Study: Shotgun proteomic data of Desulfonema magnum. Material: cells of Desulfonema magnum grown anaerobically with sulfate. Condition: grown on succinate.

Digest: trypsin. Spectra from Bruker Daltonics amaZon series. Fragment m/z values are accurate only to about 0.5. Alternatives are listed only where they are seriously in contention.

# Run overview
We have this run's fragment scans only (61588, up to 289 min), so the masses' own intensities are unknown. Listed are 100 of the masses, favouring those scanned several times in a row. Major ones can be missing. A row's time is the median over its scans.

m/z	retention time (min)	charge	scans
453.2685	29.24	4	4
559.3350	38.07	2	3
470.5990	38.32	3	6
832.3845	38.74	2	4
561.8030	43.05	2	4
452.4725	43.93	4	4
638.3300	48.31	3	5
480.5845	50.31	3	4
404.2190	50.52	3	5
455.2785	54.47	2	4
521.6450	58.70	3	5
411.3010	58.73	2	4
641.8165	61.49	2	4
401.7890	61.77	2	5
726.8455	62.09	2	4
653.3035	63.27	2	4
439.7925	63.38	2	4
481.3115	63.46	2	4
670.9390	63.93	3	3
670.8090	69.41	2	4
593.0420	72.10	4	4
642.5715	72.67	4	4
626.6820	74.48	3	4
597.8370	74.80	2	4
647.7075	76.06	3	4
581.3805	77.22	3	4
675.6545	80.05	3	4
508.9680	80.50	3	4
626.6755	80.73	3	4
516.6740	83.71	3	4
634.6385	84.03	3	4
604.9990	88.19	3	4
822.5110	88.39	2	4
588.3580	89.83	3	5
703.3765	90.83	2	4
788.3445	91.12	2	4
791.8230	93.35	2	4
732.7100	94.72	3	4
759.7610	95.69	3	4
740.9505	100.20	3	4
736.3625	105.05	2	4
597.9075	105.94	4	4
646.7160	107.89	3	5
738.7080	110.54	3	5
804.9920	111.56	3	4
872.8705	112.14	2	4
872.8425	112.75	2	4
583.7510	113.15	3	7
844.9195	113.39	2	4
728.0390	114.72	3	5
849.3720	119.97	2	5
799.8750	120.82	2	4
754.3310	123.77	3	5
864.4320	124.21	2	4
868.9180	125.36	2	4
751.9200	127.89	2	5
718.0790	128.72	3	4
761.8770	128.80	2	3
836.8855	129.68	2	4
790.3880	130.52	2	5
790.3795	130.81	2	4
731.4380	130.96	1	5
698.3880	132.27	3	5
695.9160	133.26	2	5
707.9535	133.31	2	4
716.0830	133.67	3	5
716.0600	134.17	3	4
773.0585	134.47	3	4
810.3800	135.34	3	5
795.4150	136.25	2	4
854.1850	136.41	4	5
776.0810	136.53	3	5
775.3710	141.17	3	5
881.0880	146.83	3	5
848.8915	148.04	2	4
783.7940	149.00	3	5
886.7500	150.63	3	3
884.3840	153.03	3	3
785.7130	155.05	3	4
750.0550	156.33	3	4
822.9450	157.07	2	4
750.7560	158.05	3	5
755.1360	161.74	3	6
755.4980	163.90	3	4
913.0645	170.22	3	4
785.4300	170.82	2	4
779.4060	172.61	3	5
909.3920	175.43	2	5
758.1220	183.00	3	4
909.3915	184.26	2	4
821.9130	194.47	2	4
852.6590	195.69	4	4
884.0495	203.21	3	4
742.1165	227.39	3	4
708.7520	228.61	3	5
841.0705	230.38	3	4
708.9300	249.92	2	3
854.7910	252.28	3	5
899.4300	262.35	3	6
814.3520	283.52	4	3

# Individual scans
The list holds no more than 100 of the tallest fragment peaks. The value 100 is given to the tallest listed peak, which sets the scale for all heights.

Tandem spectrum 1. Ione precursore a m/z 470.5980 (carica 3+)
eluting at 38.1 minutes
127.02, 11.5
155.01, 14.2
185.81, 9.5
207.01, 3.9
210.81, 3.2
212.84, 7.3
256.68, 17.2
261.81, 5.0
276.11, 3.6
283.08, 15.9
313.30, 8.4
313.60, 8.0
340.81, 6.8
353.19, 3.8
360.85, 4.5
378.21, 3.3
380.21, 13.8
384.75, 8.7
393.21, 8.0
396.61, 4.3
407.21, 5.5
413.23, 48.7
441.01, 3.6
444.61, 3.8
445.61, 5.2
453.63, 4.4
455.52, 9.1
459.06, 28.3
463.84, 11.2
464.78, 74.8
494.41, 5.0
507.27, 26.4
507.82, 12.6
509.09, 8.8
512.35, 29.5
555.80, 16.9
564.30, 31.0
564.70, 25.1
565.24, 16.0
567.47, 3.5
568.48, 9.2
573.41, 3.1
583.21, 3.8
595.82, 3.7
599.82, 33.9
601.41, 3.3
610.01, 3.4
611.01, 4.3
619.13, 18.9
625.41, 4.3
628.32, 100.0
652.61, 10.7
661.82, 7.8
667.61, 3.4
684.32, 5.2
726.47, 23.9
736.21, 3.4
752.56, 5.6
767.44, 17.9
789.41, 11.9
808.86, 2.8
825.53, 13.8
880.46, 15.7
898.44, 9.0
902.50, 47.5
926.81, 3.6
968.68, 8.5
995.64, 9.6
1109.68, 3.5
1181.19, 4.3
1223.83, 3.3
What it could be:
* GPGANSTVTIVHTR, probability 99%
Source protein: Bifunctional protein FolD (folD, A0A975GM66)
Fragment ions: a2 = 127.02; b2 = 155.01; y4++ = 256.68; y2 = 276.11; b4 = 283.08; y5++ = 313.30; b5-NH3 = 380.21; b9++ = 393.21; y3 = 413.23; y8++ = 463.84; parent-H2O+++ = 464.78; y9++ = 507.27; y4 = 512.35; y10-NH3++ or y10-H2O++ = 555.80; y10++ = 564.30; y11++ = 599.82; y5 = 625.41; y12++ = 628.32; b8 = 684.32; y6 = 726.47; y7 = 825.53; b10-H2O = 880.46; b10 = 898.44

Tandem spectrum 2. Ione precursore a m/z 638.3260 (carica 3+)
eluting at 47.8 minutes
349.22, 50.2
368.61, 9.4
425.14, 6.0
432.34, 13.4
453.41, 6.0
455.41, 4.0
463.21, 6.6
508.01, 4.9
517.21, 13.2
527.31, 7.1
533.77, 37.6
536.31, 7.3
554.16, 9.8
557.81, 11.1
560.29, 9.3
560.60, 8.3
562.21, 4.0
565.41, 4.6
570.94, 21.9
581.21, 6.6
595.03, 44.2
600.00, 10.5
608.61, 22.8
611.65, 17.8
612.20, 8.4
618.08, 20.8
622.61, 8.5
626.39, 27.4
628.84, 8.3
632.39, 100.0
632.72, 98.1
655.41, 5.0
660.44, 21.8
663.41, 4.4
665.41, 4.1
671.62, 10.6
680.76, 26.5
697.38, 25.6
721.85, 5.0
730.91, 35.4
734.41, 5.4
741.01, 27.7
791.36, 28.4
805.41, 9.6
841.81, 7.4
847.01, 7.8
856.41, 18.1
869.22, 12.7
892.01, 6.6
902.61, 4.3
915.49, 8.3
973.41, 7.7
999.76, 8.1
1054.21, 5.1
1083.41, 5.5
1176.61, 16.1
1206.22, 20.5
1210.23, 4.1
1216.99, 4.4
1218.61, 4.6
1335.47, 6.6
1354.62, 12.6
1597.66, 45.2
What it could be:
* MALHTHSYGFAHQVTGR, probability 99%
Source protein: AMP-binding enzyme (dnm_063620, A0A975BRD5)
Fragment ions: y6++ = 349.22; a4 = 425.14; y4 = 432.34; b4 = 453.41; b5-H2O = 536.31; b5 = 554.16; y5 = 560.29; y16+++ = 595.03; b11-H2O++ = 600.00; b11++ = 608.61; y11++ = 611.65; parent-H2O+++ = 632.39; a6 = 663.41; y12++ = 680.76; y6 = 697.38; y13-H2O++ = 721.85; y13++ = 730.91; b14++ = 791.36; y15-H2O++ = 847.01; y15++ = 856.41; y8 = 915.49; y14 = 1597.66

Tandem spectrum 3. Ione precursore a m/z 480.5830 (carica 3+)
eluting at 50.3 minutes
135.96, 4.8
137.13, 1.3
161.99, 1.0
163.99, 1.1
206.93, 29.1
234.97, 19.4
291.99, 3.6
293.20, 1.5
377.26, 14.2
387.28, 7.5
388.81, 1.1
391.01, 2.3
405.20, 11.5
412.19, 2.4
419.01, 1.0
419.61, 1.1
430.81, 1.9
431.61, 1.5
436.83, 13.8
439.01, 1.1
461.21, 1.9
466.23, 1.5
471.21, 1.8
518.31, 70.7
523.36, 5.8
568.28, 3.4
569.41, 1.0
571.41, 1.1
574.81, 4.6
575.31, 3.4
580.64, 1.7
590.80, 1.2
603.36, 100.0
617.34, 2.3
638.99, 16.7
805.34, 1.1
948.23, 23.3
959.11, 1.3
What it could be:
* YAGIYVRPEESR, probability 99%
Source protein: sulfate adenylyltransferase (sat, A0A975BU56)
Fragment ions: a2 = 206.93; b2 = 234.97; b3 = 291.99; a4 = 377.26; y3 = 391.01; b4 = 405.20; b7++ = 412.19; y7++ = 436.83; y8++ = 518.31; b5 = 568.28; b5 isotope = 569.41; y9++ = 574.81; y10++ = 603.36; y5 = 617.34; y11++ = 638.99

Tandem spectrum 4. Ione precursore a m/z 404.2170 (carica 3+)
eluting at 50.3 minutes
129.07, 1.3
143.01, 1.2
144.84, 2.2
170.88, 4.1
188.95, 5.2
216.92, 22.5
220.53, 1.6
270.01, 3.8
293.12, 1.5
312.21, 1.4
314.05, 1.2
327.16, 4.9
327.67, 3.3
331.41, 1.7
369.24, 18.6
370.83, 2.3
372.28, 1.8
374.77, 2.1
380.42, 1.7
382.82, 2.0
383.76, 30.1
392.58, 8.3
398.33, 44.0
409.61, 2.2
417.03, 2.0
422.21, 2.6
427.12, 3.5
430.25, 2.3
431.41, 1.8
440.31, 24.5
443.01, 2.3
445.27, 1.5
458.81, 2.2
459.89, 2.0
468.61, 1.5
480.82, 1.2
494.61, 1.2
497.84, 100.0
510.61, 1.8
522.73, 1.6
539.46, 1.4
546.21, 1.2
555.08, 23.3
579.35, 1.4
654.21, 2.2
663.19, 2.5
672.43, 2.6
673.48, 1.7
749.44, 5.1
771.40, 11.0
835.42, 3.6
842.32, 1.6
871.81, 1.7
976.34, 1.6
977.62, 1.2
What it could be:
* TDDIINVAGHR, probability 99%
Source protein: Propionate-CoA ligase (prpE2, A0A975BU89)
Fragment ions: b2 = 216.92; y6++ = 327.16; y3 = 369.24; y7-H2O++ = 374.77; y7++ = 383.76; parent-H2O+++ = 398.33; b4-H2O = 427.12; y4 = 440.31; y9++ = 497.84; y10++ = 555.08; b6 = 672.43; y7-NH3 = 749.44; b7 = 771.40

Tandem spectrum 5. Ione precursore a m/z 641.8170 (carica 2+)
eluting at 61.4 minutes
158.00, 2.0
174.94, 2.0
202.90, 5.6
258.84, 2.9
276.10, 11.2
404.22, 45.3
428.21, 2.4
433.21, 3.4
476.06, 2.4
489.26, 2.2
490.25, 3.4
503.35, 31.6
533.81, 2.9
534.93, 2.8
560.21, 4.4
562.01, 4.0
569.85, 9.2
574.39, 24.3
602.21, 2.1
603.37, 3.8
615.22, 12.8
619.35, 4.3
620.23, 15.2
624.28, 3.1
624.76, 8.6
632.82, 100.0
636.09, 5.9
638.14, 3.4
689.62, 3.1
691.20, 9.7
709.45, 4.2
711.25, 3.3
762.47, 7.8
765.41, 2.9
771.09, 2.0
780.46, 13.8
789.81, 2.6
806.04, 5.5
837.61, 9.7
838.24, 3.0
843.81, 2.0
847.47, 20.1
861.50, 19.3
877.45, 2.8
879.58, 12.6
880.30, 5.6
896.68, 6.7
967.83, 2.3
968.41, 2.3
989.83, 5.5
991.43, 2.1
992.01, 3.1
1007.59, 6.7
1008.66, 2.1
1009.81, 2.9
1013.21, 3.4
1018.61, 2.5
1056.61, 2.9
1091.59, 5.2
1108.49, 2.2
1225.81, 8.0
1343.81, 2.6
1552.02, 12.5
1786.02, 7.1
What it could be:
* GSFNTMAAVQTR, probability 99%
Source protein: Uncharacterized protein (dnm_047590, A0A975BNW1)
Fragment ions: y2 = 276.10; y3 = 404.22; b5-H2O = 489.26; b5-NH3 = 490.25; y4 = 503.35; y10++ = 569.85; y5 = 574.39; b6-H2O = 620.23; parent-H2O++ = 632.82; b7-H2O = 691.20; b7 = 709.45; b8-H2O = 762.47; b8 = 780.46; b9-H2O = 861.50; y8 = 877.45; b9 = 879.58; y9 = 991.43; b10 = 1007.59; b10 isotope = 1008.66; b11-NH3 = 1091.59; b11 = 1108.49; y11 = 1225.81

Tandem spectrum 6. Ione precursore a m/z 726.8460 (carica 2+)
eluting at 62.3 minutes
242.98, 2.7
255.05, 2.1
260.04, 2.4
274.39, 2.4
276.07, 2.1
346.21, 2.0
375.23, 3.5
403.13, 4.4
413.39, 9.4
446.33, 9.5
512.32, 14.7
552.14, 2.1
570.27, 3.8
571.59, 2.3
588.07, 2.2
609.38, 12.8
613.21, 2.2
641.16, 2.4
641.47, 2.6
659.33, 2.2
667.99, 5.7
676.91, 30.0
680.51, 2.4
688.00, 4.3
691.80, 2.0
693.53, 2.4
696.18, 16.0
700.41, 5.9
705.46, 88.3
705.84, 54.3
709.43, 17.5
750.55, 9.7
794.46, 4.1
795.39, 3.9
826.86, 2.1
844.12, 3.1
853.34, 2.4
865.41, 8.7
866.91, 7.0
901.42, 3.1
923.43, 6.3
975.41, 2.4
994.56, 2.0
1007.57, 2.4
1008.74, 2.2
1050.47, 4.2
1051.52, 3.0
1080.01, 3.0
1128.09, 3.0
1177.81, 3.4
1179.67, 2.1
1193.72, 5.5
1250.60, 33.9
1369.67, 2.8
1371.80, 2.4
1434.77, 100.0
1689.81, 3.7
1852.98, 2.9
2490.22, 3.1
What it could be:
* TTAEGQANAYADLK, probability 99%
Source protein: Adenylylsulfate reductase, subunit beta (aprB, A0A975BTT8)
Fragment ions: y2 = 260.04; b3 = 274.39; b4 = 403.13; y4 = 446.33; b6-H2O = 570.27; b6 = 588.07; y5 = 609.38; b7-H2O = 641.47; b7 = 659.33; y6 = 680.51; y7 = 794.46; y8 = 865.41; y9-H2O = 975.41; b10 = 1007.57; y11 = 1179.67; b12 = 1193.72; y12 = 1250.60

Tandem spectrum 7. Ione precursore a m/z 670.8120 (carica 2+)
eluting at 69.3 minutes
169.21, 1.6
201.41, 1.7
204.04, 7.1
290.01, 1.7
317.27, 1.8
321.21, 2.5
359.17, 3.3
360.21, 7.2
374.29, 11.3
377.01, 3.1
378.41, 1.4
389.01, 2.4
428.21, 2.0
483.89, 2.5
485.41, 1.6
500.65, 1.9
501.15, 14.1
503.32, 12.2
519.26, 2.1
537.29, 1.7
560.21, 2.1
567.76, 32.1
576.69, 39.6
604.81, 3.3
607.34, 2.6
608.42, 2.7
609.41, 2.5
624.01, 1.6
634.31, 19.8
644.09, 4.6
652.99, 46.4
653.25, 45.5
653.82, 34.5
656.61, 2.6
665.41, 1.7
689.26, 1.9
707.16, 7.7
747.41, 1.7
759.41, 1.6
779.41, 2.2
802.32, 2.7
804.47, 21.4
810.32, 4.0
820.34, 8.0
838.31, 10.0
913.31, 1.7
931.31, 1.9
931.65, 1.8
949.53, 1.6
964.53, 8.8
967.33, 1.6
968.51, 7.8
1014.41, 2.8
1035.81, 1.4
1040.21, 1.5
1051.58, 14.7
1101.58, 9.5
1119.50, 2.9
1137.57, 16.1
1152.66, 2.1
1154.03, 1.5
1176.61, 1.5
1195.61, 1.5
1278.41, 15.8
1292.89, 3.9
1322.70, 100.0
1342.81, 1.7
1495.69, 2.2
What it could be:
* STTSC[Carbamidomethyl]GLMEGLGK, probability 99%
Source protein: Formate-tetrahydrofolate ligase (fhs, A0A975BTN9)
Fragment ions: y2 = 204.04; y3 = 317.27; b4-H2O = 359.17; b4-NH3 = 360.21; y4 = 374.29; y5 = 503.32; b5-H2O = 519.26; y11-H2O++ = 567.76; y11++ = 576.69; y6 = 634.31; y8 = 804.47; a8 = 810.32; b8-H2O = 820.34; b8 = 838.31; y9 = 964.53; y10 = 1051.58; b11-H2O = 1119.50; b11 = 1137.57; y11 = 1152.66

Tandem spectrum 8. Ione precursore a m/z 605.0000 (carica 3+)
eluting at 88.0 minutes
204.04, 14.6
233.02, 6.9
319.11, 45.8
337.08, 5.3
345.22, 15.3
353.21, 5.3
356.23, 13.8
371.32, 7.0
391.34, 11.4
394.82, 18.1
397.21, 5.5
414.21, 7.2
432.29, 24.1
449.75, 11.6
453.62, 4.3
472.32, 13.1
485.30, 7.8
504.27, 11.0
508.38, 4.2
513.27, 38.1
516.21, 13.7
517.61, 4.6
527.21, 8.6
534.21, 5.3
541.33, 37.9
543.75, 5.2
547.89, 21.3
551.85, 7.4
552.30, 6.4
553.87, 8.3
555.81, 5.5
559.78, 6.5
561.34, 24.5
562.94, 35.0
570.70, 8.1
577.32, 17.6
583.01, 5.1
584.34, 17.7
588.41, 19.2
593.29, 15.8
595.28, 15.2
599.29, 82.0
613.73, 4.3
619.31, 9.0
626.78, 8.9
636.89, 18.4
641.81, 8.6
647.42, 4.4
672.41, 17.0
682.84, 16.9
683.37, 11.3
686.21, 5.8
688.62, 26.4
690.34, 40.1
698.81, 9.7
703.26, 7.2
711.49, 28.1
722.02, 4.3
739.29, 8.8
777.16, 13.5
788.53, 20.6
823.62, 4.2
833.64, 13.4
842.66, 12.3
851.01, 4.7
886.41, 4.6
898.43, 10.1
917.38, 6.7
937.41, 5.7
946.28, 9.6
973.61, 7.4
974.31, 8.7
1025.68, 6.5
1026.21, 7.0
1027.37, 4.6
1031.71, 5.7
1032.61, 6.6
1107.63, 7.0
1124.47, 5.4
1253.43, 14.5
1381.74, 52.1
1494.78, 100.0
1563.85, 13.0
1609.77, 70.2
What it could be:
* KIEAVGLADQVQEIDGK, probability 99%
Source protein: Uncharacterized protein (dnm_066050, A0A975BS28)
Fragment ions: y2 = 204.04; y3 = 319.11; y6++ = 345.22; b3-H2O = 353.21; b7++ = 356.23; b3 = 371.32; y7++ = 394.82; y4 = 432.29; b9++ or y8-H2O++ = 449.75; b10-H2O++ = 504.27; b10++ = 513.27; y9++ = 516.21; b5 = 541.33; y10++ = 551.85; b11-H2O++ = 553.87; y5 = 561.34; b11++ = 562.94; parent-H2O+++ = 599.29; b12++ = 626.78; y12++ = 636.89; y6-NH3 = 672.41; b13-NH3++ or b13-H2O++ = 682.84; b7 = 711.49; y14++ = 722.02; y7 = 788.53; y8-H2O = 898.43; b10 = 1025.68; b11-NH3 = 1107.63; b13 = 1381.74; b14 = 1494.78; b15 = 1609.77

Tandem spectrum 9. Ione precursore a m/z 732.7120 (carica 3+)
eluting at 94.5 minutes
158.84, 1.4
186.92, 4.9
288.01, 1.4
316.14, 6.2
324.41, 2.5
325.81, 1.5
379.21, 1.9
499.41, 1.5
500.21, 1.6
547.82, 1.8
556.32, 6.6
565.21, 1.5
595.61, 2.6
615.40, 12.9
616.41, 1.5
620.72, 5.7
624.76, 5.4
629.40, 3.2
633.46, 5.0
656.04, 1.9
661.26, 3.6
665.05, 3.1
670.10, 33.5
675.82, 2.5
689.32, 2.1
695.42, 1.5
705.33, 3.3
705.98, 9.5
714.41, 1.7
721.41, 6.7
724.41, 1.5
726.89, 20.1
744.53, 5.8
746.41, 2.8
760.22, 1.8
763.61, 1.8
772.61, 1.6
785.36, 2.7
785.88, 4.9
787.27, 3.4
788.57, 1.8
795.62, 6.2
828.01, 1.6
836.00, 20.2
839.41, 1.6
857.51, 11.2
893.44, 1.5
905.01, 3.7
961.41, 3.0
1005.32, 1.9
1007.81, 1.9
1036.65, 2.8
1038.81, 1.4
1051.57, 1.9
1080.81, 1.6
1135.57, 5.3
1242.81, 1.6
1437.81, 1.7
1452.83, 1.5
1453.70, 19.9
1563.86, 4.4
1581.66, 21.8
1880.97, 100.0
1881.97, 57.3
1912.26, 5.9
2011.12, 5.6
What it could be:
* GEEPITC[Carbamidomethyl]RPAEVLEPELEK, probability 99%
Source protein: Pyruvate carboxylase subunit B, PycB-like (dnm_059070, A0A975GQF6)
Fragment ions: b3 = 316.14; b10++ = 556.32; y15+++ = 595.61; y5 = 615.40; y5 isotope = 616.41; b11++ = 620.72; b12-H2O++ = 661.26; b12++ = 670.10; y12++ = 705.33; y6 = 744.53; y13++ = 785.88; b7 = 787.27; y14++ = 836.00; y7 = 857.51; b13 = 1452.83; b14-H2O = 1563.86; b14 = 1581.66; y16 = 1880.97; y16 isotope = 1881.97

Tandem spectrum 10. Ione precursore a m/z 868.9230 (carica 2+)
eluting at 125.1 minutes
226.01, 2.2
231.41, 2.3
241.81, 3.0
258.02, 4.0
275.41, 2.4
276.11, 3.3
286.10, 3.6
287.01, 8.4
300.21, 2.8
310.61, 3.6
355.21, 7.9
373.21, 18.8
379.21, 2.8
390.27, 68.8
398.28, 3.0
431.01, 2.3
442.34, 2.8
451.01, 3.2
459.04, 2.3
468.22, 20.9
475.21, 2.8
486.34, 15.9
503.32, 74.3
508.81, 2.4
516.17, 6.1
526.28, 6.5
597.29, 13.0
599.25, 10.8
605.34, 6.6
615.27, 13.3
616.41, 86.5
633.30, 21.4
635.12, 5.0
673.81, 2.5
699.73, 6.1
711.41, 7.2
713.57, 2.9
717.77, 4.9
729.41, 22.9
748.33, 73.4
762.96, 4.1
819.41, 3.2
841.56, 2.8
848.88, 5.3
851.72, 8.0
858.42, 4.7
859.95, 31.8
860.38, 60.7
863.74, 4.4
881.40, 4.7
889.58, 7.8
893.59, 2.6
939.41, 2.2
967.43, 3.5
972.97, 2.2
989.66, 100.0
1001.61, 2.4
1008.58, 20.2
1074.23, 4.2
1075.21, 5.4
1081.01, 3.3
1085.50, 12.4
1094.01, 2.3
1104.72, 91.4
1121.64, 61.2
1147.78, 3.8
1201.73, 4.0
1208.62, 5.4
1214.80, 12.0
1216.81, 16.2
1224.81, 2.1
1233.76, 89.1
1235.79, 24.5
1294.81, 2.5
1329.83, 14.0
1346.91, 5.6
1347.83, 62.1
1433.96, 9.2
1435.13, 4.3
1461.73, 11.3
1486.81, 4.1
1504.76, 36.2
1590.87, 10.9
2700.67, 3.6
What it could be:
* MTASLEDPYILINEK, probability 99%
Source protein: Chaperonin GroEL (groL, A0A975BVW0)
Fragment ions: b3-H2O = 286.10; b4-H2O or y3-NH3 = 373.21; y3 = 390.27; b5-H2O or y4-NH3 = 486.34; y4 = 503.32; y5-NH3 = 599.25; a6 = 605.34; b6-H2O = 615.27; y5 = 616.41; b6 = 633.30; y6-H2O = 711.41; y12++ = 717.77; y6 = 729.41; b7 = 748.33; parent-H2O++ = 860.38; y8 = 989.66; b9 = 1008.58; y9 = 1104.72; b10 = 1121.64; b11-H2O or y10-NH3 = 1216.81; y10 = 1233.76; b12-H2O or y11-NH3 = 1329.83; y11 = 1346.91; b12 = 1347.83; y12 = 1433.96; y12 isotope = 1435.13; b13 = 1461.73; y13-H2O = 1486.81; y13 = 1504.76; b14 = 1590.87

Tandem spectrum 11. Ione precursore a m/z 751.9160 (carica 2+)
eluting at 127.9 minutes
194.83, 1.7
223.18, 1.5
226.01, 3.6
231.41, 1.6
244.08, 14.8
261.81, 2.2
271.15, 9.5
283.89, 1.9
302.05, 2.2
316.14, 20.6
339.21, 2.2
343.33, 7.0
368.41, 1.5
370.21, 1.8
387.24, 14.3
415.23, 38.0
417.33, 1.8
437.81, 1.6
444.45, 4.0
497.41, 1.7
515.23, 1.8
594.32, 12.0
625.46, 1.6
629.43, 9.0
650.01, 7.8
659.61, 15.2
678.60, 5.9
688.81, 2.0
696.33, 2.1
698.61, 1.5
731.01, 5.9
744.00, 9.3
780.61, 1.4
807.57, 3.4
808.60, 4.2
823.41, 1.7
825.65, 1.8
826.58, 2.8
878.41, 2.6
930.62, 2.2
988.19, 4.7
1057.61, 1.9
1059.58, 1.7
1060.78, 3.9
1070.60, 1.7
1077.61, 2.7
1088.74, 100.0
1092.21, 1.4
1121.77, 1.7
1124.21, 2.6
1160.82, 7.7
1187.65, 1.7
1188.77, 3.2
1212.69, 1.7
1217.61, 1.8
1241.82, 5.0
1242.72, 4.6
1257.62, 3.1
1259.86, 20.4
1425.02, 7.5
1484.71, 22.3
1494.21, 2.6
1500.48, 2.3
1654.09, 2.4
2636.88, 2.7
What it could be:
* ALMVPLAEYATVPK, probability 99%
Source protein: CBS domain-containing protein (dnm_014110, A0A975BH42)
Fragment ions: y2 = 244.08; b3 = 316.14; y3 = 343.33; a4 = 387.24; b4 = 415.23; y4 = 444.45; y11++ = 594.32; b6 = 625.46; y12++ = 659.61; b7 = 696.33; b8-NH3 = 808.60; b8 = 825.65; y8 = 878.41; b10 = 1059.58; y10 = 1088.74; b11 = 1160.82; b12-H2O = 1241.82; b12-H2O isotope = 1242.72; b12 = 1259.86

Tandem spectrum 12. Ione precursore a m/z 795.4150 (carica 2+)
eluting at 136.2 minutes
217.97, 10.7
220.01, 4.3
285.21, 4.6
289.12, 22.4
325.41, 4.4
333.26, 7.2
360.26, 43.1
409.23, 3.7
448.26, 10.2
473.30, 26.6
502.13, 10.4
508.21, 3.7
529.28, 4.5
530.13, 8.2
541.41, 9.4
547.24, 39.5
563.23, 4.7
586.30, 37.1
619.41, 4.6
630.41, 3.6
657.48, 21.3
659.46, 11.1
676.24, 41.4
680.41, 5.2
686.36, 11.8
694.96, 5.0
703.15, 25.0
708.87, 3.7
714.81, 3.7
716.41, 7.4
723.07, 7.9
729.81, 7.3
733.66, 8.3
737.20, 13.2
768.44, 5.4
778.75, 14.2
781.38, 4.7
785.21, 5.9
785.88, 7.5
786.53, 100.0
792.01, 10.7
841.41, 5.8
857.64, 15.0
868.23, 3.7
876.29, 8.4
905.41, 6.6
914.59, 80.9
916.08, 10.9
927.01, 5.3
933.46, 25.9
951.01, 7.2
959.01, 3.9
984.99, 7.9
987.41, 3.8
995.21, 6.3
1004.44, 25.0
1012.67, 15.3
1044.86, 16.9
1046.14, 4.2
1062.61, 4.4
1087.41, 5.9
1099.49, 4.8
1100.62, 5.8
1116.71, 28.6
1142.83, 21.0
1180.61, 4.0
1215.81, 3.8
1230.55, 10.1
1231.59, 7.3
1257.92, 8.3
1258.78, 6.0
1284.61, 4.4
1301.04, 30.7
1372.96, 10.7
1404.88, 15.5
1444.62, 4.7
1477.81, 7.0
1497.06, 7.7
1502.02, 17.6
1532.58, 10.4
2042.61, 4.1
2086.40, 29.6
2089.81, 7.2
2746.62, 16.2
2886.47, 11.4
What it could be:
* GQFDVEGAEALIAAAK, probability 99%
Source protein: Glutaconyl-CoA decarboxylase, subunit alpha (gcdA, A0A975BV09)
Fragment ions: y3 = 289.12; b3 = 333.26; y4 = 360.26; b4 = 448.26; y5 = 473.30; b5-H2O = 529.28; b5-NH3 = 530.13; b5 = 547.24; y6 = 586.30; y7 = 657.48; b6 = 676.24; y14++ = 703.15; b7-NH3 = 716.41; y8-H2O = 768.44; y9 = 857.64; a9 = 905.41; y10 = 914.59; b9 = 933.46; b10-NH3 = 987.41; b10 = 1004.44; b11-H2O = 1099.49; b11-NH3 = 1100.62; y12 = 1142.83; b12 = 1230.55; b12 isotope = 1231.59; b13-NH3 = 1284.61; y14 = 1404.88

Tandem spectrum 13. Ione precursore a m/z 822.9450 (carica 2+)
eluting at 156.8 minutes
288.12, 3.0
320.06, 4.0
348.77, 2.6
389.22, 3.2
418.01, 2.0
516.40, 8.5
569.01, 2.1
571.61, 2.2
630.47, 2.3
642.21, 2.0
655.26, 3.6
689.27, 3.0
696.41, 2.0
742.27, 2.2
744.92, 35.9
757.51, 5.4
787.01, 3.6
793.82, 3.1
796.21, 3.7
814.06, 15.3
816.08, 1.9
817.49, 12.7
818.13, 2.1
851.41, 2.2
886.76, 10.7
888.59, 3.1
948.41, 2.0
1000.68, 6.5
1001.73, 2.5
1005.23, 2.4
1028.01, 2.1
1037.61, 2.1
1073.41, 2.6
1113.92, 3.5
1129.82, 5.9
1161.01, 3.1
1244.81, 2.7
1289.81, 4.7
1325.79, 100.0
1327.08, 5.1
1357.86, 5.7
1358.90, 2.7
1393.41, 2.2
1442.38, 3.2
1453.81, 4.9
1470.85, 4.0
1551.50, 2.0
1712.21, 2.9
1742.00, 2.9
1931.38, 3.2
What it could be:
* GVYPDLNELQDLIR, probability 99%
Source protein: Indolepyruvate oxidoreductase subunit IorB (dnm_055670, A0A975BPZ4)
Fragment ions: a4 = 389.22; y4 = 516.40; y12++ = 744.92; y6 = 757.51; parent-H2O++ = 814.06; y7 = 886.76; b8 = 888.59; y8 = 1000.68; y9 = 1113.92; b10 = 1129.82; b11 = 1244.81; y11 = 1325.79; b12 = 1357.86; b12 isotope = 1358.90; b13-NH3 = 1453.81

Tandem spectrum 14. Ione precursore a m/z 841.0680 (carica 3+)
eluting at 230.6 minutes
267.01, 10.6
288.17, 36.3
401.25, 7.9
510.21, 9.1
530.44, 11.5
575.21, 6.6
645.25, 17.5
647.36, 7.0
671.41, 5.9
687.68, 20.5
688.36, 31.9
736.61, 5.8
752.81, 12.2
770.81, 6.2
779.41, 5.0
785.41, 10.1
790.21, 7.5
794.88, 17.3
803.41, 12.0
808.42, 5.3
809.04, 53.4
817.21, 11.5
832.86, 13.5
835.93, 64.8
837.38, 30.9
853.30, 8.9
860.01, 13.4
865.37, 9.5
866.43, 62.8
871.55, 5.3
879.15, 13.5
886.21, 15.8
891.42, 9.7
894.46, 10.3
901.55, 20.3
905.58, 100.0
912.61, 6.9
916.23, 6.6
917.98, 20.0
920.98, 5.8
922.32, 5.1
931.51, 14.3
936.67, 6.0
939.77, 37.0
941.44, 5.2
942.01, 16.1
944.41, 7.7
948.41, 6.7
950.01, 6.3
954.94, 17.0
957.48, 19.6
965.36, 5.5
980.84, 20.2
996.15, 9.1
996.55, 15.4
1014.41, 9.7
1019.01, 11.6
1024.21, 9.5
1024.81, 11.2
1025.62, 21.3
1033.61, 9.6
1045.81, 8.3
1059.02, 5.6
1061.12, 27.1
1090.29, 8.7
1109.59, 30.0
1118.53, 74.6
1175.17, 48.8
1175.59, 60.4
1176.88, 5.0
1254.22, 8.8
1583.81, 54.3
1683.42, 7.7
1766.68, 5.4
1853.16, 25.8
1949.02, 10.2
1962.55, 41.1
What it could be:
* IVLNGGDYDYDFMIIFDELLR, probability 90%
Source protein: Bacterial repeat domain-containing protein (dnm_093440, A0A975BXQ6)
Fragment ions: y2 = 288.17; y3 = 401.25; y8++ = 510.21; y4 = 530.44; y9++ = 575.21; y5 = 645.25; b13++ = 752.81; b14++ = 809.04; b15++ = 865.37; y7 = 905.58; y14-H2O++ = 917.98; b17++ = 996.55; b18++ = 1061.12

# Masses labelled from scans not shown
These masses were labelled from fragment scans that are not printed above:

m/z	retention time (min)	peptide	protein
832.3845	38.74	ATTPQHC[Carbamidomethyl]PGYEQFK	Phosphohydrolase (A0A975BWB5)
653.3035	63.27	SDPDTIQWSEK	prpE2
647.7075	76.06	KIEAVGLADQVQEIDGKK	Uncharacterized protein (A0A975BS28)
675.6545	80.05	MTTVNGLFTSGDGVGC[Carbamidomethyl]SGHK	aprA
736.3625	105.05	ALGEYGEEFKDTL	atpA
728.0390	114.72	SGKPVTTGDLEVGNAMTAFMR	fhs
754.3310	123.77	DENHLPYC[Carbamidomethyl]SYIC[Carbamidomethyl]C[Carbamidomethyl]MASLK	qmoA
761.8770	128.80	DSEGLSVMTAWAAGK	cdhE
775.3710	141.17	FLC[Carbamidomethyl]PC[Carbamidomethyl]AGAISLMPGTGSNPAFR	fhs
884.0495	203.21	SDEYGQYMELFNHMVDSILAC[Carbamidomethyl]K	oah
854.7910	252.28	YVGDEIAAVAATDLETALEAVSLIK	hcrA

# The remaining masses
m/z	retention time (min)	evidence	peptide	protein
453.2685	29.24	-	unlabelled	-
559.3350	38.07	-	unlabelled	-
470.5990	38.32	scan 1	GPGANSTVTIVHTR	folD
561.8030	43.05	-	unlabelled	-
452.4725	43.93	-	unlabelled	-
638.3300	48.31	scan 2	MALHTHSYGFAHQVTGR	AMP-binding enzyme (A0A975BRD5)
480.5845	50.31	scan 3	YAGIYVRPEESR	sat
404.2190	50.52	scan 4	TDDIINVAGHR	prpE2
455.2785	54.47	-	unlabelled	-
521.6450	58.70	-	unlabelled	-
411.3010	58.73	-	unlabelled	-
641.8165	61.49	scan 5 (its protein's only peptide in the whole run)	GSFNTMAAVQTR	Uncharacterized protein (A0A975BNW1) (rests on one peptide)
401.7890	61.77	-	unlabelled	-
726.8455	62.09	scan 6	TTAEGQANAYADLK	aprB
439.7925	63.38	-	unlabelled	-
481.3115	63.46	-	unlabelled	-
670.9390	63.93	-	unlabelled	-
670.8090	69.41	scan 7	STTSC[Carbamidomethyl]GLMEGLGK	fhs
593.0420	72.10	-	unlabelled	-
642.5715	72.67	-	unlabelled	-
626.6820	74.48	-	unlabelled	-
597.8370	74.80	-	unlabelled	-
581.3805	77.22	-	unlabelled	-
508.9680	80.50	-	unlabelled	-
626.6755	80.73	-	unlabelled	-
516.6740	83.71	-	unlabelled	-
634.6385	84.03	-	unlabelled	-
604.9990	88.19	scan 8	KIEAVGLADQVQEIDGK	Uncharacterized protein (A0A975BS28)
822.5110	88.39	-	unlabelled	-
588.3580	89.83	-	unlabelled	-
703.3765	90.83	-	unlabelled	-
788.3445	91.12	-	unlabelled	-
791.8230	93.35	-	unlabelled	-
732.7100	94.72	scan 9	GEEPITC[Carbamidomethyl]RPAEVLEPELEK	Pyruvate carboxylase subunit B, PycB-like (A0A975GQF6)
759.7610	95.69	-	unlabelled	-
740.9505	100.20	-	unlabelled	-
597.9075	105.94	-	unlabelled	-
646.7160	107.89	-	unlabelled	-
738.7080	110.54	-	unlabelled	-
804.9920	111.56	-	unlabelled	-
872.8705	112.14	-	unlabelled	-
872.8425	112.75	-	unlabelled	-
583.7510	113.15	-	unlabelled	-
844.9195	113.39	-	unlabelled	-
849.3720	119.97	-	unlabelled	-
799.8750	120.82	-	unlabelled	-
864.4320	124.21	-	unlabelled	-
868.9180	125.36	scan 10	MTASLEDPYILINEK	groL
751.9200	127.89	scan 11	ALMVPLAEYATVPK	CBS domain-containing protein (A0A975BH42)
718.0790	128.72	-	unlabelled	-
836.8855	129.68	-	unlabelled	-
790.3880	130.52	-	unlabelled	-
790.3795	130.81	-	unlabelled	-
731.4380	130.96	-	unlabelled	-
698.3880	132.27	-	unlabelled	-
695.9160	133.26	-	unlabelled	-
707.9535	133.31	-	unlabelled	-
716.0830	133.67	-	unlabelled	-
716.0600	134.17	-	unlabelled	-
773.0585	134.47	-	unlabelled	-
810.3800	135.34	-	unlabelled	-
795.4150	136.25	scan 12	GQFDVEGAEALIAAAK	gcdA
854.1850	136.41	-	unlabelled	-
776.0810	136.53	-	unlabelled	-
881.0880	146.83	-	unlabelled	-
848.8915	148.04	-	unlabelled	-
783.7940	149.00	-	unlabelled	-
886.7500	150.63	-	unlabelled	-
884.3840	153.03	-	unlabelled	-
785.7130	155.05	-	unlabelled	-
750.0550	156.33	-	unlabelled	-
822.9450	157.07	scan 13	GVYPDLNELQDLIR	Indolepyruvate oxidoreductase subunit IorB (A0A975BPZ4)
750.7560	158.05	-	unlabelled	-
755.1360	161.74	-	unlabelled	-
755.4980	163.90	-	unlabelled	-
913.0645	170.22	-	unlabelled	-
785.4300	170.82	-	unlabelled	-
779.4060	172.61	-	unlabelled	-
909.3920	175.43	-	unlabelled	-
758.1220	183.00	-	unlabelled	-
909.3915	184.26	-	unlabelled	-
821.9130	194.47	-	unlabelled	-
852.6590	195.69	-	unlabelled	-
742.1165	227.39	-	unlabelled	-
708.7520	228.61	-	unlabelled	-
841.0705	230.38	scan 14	IVLNGGDYDYDFMIIFDELLR	Bacterial repeat domain-containing protein (A0A975BXQ6)
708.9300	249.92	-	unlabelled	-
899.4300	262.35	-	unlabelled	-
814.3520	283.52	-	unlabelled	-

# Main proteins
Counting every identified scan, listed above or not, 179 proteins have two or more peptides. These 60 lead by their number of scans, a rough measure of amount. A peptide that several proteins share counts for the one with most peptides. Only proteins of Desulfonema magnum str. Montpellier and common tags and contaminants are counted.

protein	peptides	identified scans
Adenylylsulfate reductase, subunit alpha (aprA, A0A975BU68)	23	125
Adenylate kinase (adk, A0A975BKU8)	9	80
Chaperonin GroEL (groL, A0A975BVW0)	23	60
Formate-tetrahydrofolate ligase (fhs, A0A975BTN9)	20	55
ATP synthase subunit alpha (atpA, A0A975BXY0)	14	40
sulfate adenylyltransferase (sat, A0A975BU56)	15	36
Bifunctional protein FolD (folD, A0A975GM66)	11	33
Adenylylsulfate reductase, subunit beta (aprB, A0A975BTT8)	9	32
Sulfite reductase, dissimilatory-type, subunit alpha (dsrA, A0A975GRQ8)	15	31
Sulfite reductase, dissimilatory-type, subunit beta (dsrB, A0A975GSN7)	12	31
Propionate-CoA ligase (prpE2, A0A975BU89)	14	29
ATP synthase subunit beta (atpD, A0A975BXK7)	12	23
Elongation factor Tu (tuf, A0A975BGK9)	10	23
Pterin-binding domain-containing protein (dnm_013350, A0A975BHW6)	10	19
Cadherin domain-containing protein, DUF4347 (dnm_038860, A0A975BLU0)	10	18
6-oxocyclohex-1-ene-1-carbonyl-CoA hydratase (oah, A0A975BRH0)	7	18
Oxidoreductase domain-containing protein (dnm_073740, A0A975BTD4)	10	17
Glutaconyl-CoA decarboxylase, subunit alpha (gcdA, A0A975BV09)	8	17
Quinone interacting membrane bound oxidoreductase, subunit B (qmoB, A0A975BTP3)	11	16
Glutamate synthase (NADPH), homotetrameric (dnm_073720, A0A975BU42)	11	16
Bacterial repeat domain-containing protein (dnm_093440, A0A975BXQ6)	9	15
Pyruvate carboxylase subunit B, PycB-like (dnm_059070, A0A975GQF6)	9	15
Acetate--CoA ligase (acsA1, A0A975BJM0)	11	14
Phenylacetate-coenzyme A ligase (dnm_055680, A0A975BPV6)	9	14
4-hydroxybenzoyl-CoA reductase, alpha subunit (hcrA, A0A975BW57)	8	14
Propionyl-CoA carboxylase beta chain (pccB, A0A975BR10)	9	13
Uncharacterized protein (dnm_066050, A0A975BS28)	4	13
4Fe-4S dicluster domain-containing protein (dnm_036620, A0A975GP77)	6	12
CO-methylating acetyl-CoA synthase (cdhC, A0A975BGZ4)	8	11
AMP-binding enzyme (dnm_063620, A0A975BRD5)	8	11
TRAP transporter, receptor protein (dnm_038020, A0A975GNH2)	6	11
enoyl-CoA hydratase (dnm_055620, A0A975BPW0)	8	10
Quinone interacting membrane bound oxidoreductase, subunit A (qmoA, A0A975BUM0)	7	10
Uncharacterized protein (dnm_047790, A0A975BND6)	6	10
Malate dehydrogenase (mdh1, A0A975BMF4)	4	10
Double cache domain-containing protein (dnm_090360, A0A975BX67)	3	10
Fumarate hydratase class I (fumA, A0A975BU05)	7	9
CBS domain-containing protein (dnm_014110, A0A975BH42)	6	9
propanoyl-CoA C-acyltransferase (dnm_055560, A0A975BR19)	5	9
GAF domain-containing protein (dnm_049550, A0A975BPD6)	5	9
2-dehydropantoate 2-reductase (dnm_025910, A0A975BJS9)	3	9
Phosphohydrolase (dnm_085580, A0A975BWB5)	3	9
Beta-ketoacyl-ACP reductase (dnm_055550, A0A975BQT5)	6	8
ATP synthase gamma chain (atpG, A0A975BWY2)	5	8
ACT domain-containing protein (dnm_025920, A0A975BJN9)	5	7
Catalase (katA, A0A975BKI2)	4	7
2-amino-3,7-dideoxy-D-threo-hept-6-ulosonate synthase (aroA2, A0A975GNG0)	4	7
ATP synthase subunit delta (atpH, A0A975BXX5)	4	7
Desulfoferrodoxin (dfx, A0A975BW55)	4	7
Acetyl-CoA decarbonylase/synthase complex, subunit gamma (cdhE, A0A975BHJ2)	3	7
TerD domain-containing protein (dnm_090450, A0A975GTG2)	3	7
Uncharacterized protein (dnm_085790, A0A975BWI1)	3	7
NADH:flavin oxidoreductase family protein (dnm_035140, A0A975GN75)	5	6
Chaperone protein DnaK (dnaK, A0A975BRW0)	5	6
AMP binding domains-containing protein (dnm_037090, A0A975GNE0)	5	6
Acetyl-CoA acetyltransferase (dnm_074420, A0A975GRY0)	5	6
Rubrerythrin (dnm_079730, A0A975BVC0)	5	6
Dehydratase domain-containing protein, MaoC-like (dnm_047770, A0A975BNJ6)	5	6
Carbon monoxide dehydrogenase (cdhA1, A0A975BHE3)	4	6
2-hydroxyglutaryl-CoA dehydratase, D-component (dnm_025890, A0A975GME0)	4	6